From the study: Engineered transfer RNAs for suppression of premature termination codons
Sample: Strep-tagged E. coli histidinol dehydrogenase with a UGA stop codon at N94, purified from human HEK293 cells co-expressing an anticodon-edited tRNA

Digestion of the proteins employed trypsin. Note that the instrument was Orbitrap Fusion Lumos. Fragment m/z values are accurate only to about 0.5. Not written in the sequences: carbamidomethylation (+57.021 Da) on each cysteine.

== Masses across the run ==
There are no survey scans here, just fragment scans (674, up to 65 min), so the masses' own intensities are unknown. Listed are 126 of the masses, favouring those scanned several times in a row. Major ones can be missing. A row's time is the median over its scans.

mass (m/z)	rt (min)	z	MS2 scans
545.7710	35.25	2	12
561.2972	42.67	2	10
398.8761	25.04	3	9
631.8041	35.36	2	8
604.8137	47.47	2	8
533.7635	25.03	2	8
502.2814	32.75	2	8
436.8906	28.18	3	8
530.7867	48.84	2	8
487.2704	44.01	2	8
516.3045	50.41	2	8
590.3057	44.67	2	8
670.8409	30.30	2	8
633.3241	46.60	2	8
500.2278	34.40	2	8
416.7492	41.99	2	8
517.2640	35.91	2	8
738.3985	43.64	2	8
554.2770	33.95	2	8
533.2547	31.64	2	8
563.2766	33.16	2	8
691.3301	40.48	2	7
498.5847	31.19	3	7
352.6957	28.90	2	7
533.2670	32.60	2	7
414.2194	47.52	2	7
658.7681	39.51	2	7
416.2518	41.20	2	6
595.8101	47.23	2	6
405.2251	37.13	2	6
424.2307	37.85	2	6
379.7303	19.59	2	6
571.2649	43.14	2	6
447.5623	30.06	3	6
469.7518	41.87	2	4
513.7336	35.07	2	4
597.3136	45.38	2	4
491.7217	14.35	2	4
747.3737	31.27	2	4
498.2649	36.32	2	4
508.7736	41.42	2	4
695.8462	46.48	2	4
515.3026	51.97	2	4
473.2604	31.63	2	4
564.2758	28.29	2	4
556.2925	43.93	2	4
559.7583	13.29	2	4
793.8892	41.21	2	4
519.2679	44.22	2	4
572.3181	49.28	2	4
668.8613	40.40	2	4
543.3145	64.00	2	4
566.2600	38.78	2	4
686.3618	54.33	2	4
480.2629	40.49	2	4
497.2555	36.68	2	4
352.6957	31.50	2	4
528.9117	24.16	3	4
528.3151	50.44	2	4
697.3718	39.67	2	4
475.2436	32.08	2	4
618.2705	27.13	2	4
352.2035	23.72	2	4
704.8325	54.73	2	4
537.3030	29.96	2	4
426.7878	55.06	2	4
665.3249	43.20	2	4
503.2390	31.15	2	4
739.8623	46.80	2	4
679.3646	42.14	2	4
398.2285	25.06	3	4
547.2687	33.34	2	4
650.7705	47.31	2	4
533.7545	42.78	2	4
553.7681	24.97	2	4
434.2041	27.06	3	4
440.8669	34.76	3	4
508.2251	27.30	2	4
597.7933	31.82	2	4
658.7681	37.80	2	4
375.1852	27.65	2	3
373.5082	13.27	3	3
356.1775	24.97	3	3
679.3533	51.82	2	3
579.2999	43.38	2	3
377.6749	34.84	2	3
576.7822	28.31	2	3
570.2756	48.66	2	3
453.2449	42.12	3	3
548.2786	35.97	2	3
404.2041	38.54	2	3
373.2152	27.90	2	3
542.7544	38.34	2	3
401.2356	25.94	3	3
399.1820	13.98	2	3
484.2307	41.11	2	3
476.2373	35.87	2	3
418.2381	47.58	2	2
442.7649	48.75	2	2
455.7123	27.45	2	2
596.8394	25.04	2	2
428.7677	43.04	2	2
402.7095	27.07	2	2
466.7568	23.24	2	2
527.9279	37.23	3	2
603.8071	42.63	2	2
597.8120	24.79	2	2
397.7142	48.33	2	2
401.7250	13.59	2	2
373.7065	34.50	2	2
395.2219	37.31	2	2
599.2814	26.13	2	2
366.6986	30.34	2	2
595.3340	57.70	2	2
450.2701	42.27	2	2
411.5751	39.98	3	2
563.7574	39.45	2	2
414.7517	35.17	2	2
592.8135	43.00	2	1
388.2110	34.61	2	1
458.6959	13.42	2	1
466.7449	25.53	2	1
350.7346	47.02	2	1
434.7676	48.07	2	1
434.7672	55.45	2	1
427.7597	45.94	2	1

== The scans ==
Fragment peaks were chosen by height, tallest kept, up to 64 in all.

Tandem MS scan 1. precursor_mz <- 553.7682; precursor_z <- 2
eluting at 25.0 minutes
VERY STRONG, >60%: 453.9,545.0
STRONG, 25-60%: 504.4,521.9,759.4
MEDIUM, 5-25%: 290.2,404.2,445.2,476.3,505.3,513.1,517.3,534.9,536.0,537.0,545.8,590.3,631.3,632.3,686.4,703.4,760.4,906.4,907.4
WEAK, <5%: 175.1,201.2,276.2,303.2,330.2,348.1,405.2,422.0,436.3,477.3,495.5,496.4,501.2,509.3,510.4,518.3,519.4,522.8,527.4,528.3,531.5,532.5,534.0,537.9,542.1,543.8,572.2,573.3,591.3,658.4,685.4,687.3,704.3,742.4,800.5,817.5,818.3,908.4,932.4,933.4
Peaks accounted for: {"y1 +R": 175.1, "y2 +D": 290.2, "y3 +N": 404.2, "y4 +L": 517.3, "y5 +N": 631.3, "y6 +Q": 759.4, "y7 +M[Oxidation]": 906.4, "y7²⁺": 453.9, "y8²⁺ +T": 504.4, "b2 +VT": 201.2, "b3 +M[Oxidation]": 348.1, "b4 +Q": 476.3, "b5 +N": 590.3, "b6 +L": 703.4, "b7 +N": 817.5, "b8 +D": 932.4, "y6-NH3": 742.4, "b3-H2O": 330.2, "b5-H2O": 572.2, "b5-NH3": 573.3, "b6-H2O": 685.4, "b6-NH3": 686.4, "b7-NH3": 800.5, "p-H2O²⁺": 545.0, "y3 iso1": 405.2, "b4 iso1": 477.3, "y4 iso1": 518.3, "b5 iso1": 591.3, "y5 iso1": 632.3, "b6-NH3 iso1": 687.3, "b6 iso1": 704.3, "y6 iso1": 760.4, "y7 iso1": 907.4, "b8 iso1": 933.4}
Leading candidate: VTM[Oxidation]QNLNDR - firm

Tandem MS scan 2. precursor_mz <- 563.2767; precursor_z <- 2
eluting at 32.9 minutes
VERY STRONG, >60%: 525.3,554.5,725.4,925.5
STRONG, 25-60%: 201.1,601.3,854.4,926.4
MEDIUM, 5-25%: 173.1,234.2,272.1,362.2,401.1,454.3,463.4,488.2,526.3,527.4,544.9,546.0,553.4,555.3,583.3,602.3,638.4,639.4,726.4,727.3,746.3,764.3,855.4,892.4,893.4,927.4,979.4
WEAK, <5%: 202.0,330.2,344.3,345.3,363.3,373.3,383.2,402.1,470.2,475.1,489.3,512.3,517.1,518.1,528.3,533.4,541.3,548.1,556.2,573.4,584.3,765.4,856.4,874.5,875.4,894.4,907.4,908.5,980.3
Peaks accounted for: {"y2 +SK": 234.2, "y3 +Q": 362.2, "y4 +Y": 525.3, "y5 +L": 638.4, "y6 +S": 725.4, "y7 +E": 854.4, "y8 +A": 925.5, "y8²⁺": 463.4, "b2 +AE": 201.1, "b3 +A": 272.1, "b4 +E": 401.1, "b5 +S": 488.2, "b6 +L": 601.3, "b7 +Y": 764.3, "b8 +Q": 892.4, "b9 +S": 979.4, "y3-H2O": 344.3, "y8-H2O": 907.4, "y8-H2O²⁺": 454.3, "b4-H2O": 383.2, "b5-H2O": 470.2, "b6-H2O": 583.3, "b7-H2O": 746.3, "a2": 173.1, "a4": 373.3, "p-H2O²⁺": 554.5, "b4 iso1": 402.1, "b5 iso1": 489.3, "y4 iso1": 526.3, "b6-H2O iso1": 584.3, "b6 iso1": 602.3, "y5 iso1": 639.4, "y6 iso1": 726.4, "b7 iso1": 765.4, "y7 iso1": 855.4, "b8 iso1": 893.4, "y8 iso1": 926.4, "b9 iso1": 980.3}
Leading candidate: AEAESLYQSK - firm

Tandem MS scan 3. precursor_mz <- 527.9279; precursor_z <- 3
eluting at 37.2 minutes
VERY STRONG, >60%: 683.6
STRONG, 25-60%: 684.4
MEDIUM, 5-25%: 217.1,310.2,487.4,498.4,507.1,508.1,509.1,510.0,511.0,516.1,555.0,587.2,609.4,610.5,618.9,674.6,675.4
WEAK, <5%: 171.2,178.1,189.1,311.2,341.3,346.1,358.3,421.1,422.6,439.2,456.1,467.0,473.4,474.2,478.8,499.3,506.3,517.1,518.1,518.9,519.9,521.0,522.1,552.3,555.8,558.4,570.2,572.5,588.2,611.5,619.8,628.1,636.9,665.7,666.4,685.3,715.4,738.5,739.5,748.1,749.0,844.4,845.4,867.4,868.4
Peaks accounted for: {"y2 +YK": 310.2, "y3 +E": 439.2, "y5 +GI": 609.4, "y6 +E": 738.5, "y7 +E": 867.4, "y8²⁺ +K": 498.4, "y9²⁺ +L": 555.0, "y10²⁺ +Q": 618.9, "y11²⁺ +E": 683.6, "b2 +SE": 217.1, "b4 +EQ": 474.2, "b5 +L": 587.2, "b6²⁺ +K": 358.3, "b7²⁺ +E": 422.6, "b8²⁺ +E": 487.4, "b9²⁺ +G": 516.1, "b11²⁺ +IE": 636.9, "y11-H2O²⁺": 674.6, "a2": 189.1, "b9-H2O²⁺ or b9-NH3²⁺": 507.1, "b5 iso1": 588.2, "y6 iso1": 739.5, "y7 iso1": 868.4}
Leading candidate: SEEQLKEEGIEYK - firm

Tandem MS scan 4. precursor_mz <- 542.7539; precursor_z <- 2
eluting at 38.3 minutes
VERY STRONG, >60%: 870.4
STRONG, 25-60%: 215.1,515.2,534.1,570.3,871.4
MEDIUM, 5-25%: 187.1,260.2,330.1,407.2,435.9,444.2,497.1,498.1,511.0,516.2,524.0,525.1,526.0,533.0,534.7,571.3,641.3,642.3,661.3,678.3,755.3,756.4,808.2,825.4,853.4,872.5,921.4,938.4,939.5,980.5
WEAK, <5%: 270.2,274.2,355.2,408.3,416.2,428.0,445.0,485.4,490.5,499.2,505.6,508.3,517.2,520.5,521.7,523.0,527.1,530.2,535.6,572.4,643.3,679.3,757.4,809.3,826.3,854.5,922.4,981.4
Peaks accounted for: {"y2 +IK": 260.2, "y3 +M[Oxidation]": 407.2, "y4 +Y": 570.3, "y5 +A": 641.3, "y6 +N": 755.3, "y7 +D": 870.4, "y7²⁺": 435.9, "y8²⁺ +V": 485.4, "b2 +DV": 215.1, "b3 +D": 330.1, "b4 +N": 444.2, "b5 +A": 515.2, "b6 +Y": 678.3, "b7 +M[Oxidation]": 825.4, "b8 +I": 938.4, "y7-NH3": 853.4, "b5-NH3": 498.1, "b6-NH3": 661.3, "b7-NH3": 808.2, "b8-NH3": 921.4, "a2": 187.1, "p-H2O²⁺": 534.1, "p-NH3²⁺": 534.7, "y3 iso1": 408.3, "b5-NH3 iso1": 499.2, "b5 iso1": 516.2, "y4 iso1": 571.3, "y5 iso1": 642.3, "y6 iso1": 756.4, "b7-NH3 iso1": 809.3, "b7 iso1": 826.3, "y7-NH3 iso1": 854.5, "y7 iso1": 871.4, "b8-NH3 iso1": 922.4, "b8 iso1": 939.5}
Leading candidate: DVDNAYM[Oxidation]IK - firm

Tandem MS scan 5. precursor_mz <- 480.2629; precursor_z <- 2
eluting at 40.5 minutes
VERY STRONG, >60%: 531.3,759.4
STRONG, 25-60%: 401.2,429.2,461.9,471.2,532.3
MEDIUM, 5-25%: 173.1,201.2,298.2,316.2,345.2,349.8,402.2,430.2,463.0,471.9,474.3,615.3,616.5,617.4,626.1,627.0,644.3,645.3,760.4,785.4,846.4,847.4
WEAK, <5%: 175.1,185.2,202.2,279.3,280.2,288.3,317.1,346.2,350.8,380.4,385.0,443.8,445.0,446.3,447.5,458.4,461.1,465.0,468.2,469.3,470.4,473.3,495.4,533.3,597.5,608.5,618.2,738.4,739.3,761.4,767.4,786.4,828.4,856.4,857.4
Peaks accounted for: {"y1 +R": 175.1, "y3 +GI": 345.2, "y4 +E": 474.3, "y5 +G": 531.3, "y6 +I": 644.3, "y7 +D": 759.4, "y8 +S": 846.4, "b2 +LS": 201.2, "b3 +D": 316.2, "b4 +I": 429.2, "b6 +GE": 615.3, "b8 +GI": 785.4, "y8-H2O": 828.4, "b3-H2O": 298.2, "b5-H2O": 468.2, "b8-H2O": 767.4, "a2": 173.1, "a4": 401.2, "p-H2O²⁺": 471.2, "b4 iso1": 430.2, "y5 iso1": 532.3, "y6 iso1": 645.3, "y7 iso1": 760.4, "b8 iso1": 786.4, "y8 iso1": 847.4}
Leading candidate: LSDIGEGIR - firm

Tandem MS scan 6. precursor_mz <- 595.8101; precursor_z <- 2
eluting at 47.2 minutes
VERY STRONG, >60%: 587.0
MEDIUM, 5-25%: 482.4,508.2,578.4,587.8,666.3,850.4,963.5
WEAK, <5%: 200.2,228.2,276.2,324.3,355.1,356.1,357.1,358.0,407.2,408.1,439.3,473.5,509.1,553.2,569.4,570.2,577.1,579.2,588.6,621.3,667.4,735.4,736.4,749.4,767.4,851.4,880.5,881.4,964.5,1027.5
Peaks accounted for: {"y2 +EK": 276.2, "y3 +M": 407.2, "y4 +T": 508.2, "y5 +L": 621.3, "y6 +N": 735.4, "y7 +D": 850.4, "y8 +L": 963.5, "y8²⁺": 482.4, "b4-NH3": 439.3, "b5-NH3": 553.2, "b6-NH3": 666.3, "b7-NH3": 767.4, "p-H2O²⁺": 587.0, "y3 iso1": 408.1, "y4 iso1": 509.1, "b6-NH3 iso1": 667.4, "y6 iso1": 736.4, "y7 iso1": 851.4, "y8 iso1": 964.5}
Leading candidate: QVLDNLTMEK - firm

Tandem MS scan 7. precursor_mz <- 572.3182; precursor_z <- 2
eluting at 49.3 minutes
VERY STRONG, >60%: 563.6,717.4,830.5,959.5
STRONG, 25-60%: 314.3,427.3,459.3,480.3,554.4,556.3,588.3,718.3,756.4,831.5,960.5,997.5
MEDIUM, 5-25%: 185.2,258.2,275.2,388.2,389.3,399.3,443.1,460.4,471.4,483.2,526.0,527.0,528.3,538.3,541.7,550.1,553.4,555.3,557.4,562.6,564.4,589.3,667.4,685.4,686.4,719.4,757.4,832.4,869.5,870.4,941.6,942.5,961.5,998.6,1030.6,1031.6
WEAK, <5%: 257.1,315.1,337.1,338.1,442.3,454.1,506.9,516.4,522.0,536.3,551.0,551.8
Peaks accounted for: {"y2 +QK": 275.2, "y3 +L": 388.2, "y4 +A": 459.3, "y5 +E": 588.3, "y6 +E": 717.4, "y7 +L": 830.5, "y8 +E": 959.5, "y8²⁺": 480.3, "y9 +A": 1030.6, "b2 +LA": 185.2, "b3 +E": 314.3, "b4 +L": 427.3, "b5 +E": 556.3, "b6 +E": 685.4, "b7 +A": 756.4, "b8 +L": 869.5, "b9 +Q": 997.5, "y2-H2O": 257.1, "y2-NH3": 258.2, "y4-NH3": 442.3, "y8-H2O": 941.6, "y8-NH3": 942.5, "y8-H2O²⁺": 471.4, "b5-H2O": 538.3, "b6-H2O": 667.4, "a4": 399.3, "p-H2O²⁺": 563.6, "y3 iso1": 389.3, "y4 iso1": 460.4, "b5 iso1": 557.4, "y5 iso1": 589.3, "b6 iso1": 686.4, "y6 iso1": 718.3, "b7 iso1": 757.4, "y7 iso1": 831.5, "b8 iso1": 870.4, "y8 iso1": 960.5, "b9 iso1": 998.6, "y9 iso1": 1031.6}
Leading candidate: LAELEEALQK - firm

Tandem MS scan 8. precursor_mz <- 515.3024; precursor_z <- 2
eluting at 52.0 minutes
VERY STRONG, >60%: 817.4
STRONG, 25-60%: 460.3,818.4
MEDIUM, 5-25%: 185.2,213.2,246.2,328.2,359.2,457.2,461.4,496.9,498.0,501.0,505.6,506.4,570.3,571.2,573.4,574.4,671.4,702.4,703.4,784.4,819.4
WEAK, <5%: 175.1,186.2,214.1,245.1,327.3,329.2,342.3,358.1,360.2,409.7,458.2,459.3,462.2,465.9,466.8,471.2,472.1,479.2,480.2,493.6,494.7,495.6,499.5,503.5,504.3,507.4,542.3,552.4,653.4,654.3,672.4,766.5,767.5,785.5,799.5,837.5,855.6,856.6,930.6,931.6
Peaks accounted for: {"y1 +R": 175.1, "y2 +A": 246.2, "y3 +L": 359.2, "y4 +T": 460.3, "y5 +L": 573.4, "y6 +E": 702.4, "y7 +D": 817.4, "y8 +L": 930.6, "y8²⁺": 465.9, "b2 +VL": 213.2, "b3 +D": 328.2, "b4 +E": 457.2, "b5 +L": 570.3, "b6 +T": 671.4, "b7 +L": 784.4, "b8 +A": 855.6, "y7-H2O": 799.5, "b5-H2O": 552.4, "b6-H2O": 653.4, "b7-H2O": 766.5, "a2": 185.2, "a5": 542.3, "p-H2O²⁺": 506.4, "y3 iso1": 360.2, "b4 iso1": 458.2, "y4 iso1": 461.4, "b5 iso1": 571.2, "y5 iso1": 574.4, "b6-H2O iso1": 654.3, "b6 iso1": 672.4, "y6 iso1": 703.4, "b7-H2O iso1": 767.5, "b7 iso1": 785.5, "y7 iso1": 818.4, "b8 iso1": 856.6, "y8 iso1": 931.6}
Leading candidate: VLDELTLAR - firm

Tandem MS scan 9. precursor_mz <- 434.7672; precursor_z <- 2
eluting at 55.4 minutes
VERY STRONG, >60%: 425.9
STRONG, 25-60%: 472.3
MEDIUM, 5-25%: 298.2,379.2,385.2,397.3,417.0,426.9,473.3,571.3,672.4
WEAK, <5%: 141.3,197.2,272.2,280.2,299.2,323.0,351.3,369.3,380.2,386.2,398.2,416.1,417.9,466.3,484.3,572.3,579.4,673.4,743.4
Peaks accounted for: {"y2 +PR": 272.2, "y4 +IS": 472.3, "y5 +V": 571.3, "b3 +LSP": 298.2, "b4 +V": 397.3, "b3-H2O": 280.2, "b4-H2O": 379.2, "b6-H2O": 579.4, "p-H2O²⁺": 425.9, "b4 iso1": 398.2, "y4 iso1": 473.3, "y5 iso1": 572.3}
Leading candidate: LSPVISPR - fair; or LSPVSIPR - speculative

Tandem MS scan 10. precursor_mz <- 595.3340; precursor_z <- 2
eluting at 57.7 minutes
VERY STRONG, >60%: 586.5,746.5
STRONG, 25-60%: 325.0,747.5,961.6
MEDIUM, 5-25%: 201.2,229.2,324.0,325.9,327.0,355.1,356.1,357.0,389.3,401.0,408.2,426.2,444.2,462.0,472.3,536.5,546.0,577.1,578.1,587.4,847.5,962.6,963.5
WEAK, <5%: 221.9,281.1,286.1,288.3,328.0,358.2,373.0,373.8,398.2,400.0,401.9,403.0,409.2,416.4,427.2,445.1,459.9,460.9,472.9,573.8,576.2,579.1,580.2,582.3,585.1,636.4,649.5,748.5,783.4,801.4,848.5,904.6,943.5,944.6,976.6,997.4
Peaks accounted for: {"y2 +LR": 288.3, "y3 +T": 389.3, "y4 +F": 536.5, "y5²⁺ +L": 325.0, "y6 +P": 746.5, "y7 +T": 847.5, "y8 +G": 904.6, "y9 +G": 961.6, "y10²⁺ +E": 546.0, "b2 +VE": 229.2, "b3 +G": 286.1, "b5 +GT": 444.2, "b8 +PLF": 801.4, "y9-H2O": 943.5, "b5-H2O": 426.2, "b7-H2O": 636.4, "b8-H2O": 783.4, "a2": 201.2, "p-H2O²⁺": 586.5, "b5-H2O iso1": 427.2, "b5 iso1": 445.1, "y6 iso1": 747.5, "y7 iso1": 848.5, "y9 iso1": 962.6}
Leading candidate: VEGGTPLFTLR - firm

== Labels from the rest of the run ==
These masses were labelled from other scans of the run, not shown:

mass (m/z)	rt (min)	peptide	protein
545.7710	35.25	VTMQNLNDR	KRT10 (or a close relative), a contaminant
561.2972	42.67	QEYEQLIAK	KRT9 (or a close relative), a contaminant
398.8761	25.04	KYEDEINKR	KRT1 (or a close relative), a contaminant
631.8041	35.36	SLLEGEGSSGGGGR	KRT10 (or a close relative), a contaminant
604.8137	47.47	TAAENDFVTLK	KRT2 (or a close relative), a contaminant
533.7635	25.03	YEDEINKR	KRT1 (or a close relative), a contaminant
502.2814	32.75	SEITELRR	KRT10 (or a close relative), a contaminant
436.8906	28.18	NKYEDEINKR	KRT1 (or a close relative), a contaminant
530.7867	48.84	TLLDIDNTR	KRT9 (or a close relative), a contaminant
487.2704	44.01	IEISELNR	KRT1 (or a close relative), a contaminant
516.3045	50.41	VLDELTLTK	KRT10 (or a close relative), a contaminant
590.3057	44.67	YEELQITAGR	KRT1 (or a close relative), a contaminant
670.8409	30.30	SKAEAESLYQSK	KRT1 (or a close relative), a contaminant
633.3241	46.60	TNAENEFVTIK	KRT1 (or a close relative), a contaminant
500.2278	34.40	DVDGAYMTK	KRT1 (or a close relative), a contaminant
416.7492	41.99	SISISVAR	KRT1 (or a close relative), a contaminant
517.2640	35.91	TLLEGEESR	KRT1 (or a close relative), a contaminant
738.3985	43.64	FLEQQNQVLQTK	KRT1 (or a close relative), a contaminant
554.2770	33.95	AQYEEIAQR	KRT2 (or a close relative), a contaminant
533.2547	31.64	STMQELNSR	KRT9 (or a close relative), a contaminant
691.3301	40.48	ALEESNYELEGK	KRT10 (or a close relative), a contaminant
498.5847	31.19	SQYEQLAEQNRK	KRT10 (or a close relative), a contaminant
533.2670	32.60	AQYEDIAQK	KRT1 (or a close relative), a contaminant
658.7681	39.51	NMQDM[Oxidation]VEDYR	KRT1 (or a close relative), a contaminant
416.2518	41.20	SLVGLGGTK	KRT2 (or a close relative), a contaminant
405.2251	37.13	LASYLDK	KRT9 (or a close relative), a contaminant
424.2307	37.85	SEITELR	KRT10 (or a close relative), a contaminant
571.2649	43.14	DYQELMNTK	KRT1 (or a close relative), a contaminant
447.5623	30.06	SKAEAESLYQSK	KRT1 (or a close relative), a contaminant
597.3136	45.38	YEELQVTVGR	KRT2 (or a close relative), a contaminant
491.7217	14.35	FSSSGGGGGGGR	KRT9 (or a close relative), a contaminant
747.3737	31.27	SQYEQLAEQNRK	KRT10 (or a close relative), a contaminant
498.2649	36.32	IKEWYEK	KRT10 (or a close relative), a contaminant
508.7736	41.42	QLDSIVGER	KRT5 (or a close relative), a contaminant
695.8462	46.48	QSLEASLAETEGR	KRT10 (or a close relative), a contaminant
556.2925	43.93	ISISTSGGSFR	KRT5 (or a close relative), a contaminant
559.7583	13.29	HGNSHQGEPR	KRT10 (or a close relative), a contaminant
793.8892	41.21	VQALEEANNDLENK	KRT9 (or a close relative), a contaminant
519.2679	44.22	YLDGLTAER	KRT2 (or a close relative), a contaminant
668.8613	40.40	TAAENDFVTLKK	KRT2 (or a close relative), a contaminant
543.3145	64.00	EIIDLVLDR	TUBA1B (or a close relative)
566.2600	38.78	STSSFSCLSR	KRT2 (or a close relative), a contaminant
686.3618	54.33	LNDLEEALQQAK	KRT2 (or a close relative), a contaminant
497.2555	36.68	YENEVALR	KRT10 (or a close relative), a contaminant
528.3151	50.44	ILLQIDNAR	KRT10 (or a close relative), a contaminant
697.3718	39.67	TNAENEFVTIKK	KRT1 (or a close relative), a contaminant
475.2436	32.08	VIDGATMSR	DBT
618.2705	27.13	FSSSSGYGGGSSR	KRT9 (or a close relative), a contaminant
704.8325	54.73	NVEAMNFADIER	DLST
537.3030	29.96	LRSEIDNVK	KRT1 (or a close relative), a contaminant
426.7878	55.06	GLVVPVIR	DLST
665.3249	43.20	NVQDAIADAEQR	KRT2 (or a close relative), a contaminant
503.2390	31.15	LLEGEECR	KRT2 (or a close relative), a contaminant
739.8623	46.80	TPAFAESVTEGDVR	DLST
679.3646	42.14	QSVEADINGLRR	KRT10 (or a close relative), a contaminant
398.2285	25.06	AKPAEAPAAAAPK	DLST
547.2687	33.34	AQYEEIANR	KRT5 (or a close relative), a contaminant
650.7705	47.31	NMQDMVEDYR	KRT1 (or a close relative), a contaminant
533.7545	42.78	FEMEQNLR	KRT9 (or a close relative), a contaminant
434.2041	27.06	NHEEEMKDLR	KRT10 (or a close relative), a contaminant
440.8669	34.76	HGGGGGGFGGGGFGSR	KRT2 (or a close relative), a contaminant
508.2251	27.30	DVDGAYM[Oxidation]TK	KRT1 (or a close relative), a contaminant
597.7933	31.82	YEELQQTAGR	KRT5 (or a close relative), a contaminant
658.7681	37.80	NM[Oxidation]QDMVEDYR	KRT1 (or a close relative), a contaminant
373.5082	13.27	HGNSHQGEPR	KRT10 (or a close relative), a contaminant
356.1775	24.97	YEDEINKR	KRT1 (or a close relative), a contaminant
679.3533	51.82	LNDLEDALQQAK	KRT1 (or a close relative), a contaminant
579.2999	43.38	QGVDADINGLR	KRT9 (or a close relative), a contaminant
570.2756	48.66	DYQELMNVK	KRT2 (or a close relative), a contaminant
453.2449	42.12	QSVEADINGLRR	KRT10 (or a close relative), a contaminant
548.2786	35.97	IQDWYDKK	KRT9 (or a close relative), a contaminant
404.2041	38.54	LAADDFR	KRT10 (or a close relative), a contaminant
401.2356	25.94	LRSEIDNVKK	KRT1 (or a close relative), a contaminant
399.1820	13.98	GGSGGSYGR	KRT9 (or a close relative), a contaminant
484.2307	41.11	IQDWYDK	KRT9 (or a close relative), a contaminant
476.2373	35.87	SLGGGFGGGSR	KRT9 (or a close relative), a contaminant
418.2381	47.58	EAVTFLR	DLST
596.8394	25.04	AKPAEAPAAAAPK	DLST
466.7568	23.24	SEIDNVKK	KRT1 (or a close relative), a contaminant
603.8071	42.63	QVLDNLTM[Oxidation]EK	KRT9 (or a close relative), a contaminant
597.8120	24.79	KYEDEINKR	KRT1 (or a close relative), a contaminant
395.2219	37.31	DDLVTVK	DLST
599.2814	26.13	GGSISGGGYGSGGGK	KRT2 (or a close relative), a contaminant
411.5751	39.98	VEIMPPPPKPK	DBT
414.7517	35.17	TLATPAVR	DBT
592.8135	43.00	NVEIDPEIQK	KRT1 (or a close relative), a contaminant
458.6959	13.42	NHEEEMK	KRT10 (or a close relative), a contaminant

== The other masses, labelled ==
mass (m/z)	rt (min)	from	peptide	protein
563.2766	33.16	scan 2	AEAESLYQSK	KRT1 (or a close relative), a contaminant
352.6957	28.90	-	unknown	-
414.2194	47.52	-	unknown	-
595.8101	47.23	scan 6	QVLDNLTMEK	KRT9 (or a close relative), a contaminant
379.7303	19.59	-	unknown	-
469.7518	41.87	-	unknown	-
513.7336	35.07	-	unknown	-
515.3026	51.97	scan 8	VLDELTLAR	KRT16 (or a close relative), a contaminant
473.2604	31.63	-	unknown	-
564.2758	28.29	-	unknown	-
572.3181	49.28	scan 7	LAELEEALQK	KRT5 (or a close relative), a contaminant
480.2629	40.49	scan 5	LSDIGEGIR	DBT
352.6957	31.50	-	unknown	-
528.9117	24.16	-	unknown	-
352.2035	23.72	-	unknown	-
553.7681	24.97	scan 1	VTM[Oxidation]QNLNDR	KRT10 (or a close relative), a contaminant
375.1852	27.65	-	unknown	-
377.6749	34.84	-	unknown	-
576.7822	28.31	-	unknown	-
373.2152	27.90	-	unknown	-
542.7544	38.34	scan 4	DVDNAYM[Oxidation]IK	KRT2 (or a close relative), a contaminant
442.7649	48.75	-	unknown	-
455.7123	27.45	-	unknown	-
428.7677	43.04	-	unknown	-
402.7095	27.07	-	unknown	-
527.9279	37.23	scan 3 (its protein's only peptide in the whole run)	SEEQLKEEGIEYK	DLD (rests on one peptide)
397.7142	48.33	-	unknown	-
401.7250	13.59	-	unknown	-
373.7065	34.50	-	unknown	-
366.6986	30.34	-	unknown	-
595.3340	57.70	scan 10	VEGGTPLFTLR	DLST
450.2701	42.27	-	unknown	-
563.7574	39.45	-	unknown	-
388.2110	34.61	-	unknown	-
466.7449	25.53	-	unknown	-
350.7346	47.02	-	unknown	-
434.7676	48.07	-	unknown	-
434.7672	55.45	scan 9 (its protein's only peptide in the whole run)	LSPVISPR (uncertain)	PDE4D (or a close relative), if the peptide is right (rests on one peptide)
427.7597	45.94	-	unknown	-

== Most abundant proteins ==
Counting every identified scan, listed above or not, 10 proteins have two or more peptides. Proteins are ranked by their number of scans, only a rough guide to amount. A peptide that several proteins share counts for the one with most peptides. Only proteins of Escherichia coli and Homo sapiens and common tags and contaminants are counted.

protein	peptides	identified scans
Keratin, type II cytoskeletal 1 (KRT1, P04264), a common contaminant	28	183
Keratin, type I cytoskeletal 10 (KRT10, P13645), a common contaminant	21	129
Keratin, type I cytoskeletal 9 (KRT9, P35527), a common contaminant	17	81
Keratin, type II cytoskeletal 2 epidermal (KRT2, P35908), a common contaminant	17	78
Keratin, type II cytoskeletal 5 (KRT5, P13647), a common contaminant	9	36
Trypsin (P00761, Sus scrofa), a common contaminant	2	29
Dihydrolipoyllysine-residue succinyltransferase component of 2-oxoglutarate dehydrogenase complex, mitochondrial (DLST, P36957)	8	26
Lipoamide acyltransferase component of branched-chain alpha-keto acid dehydrogenase complex, mitochondrial (DBT, P11182)	4	12
Tubulin alpha-1B chain (TUBA1B, P68363) (or a close relative)	2	8
Keratin, type I cytoskeletal 16 (KRT16, P08779) (or a close relative), a common contaminant	2	6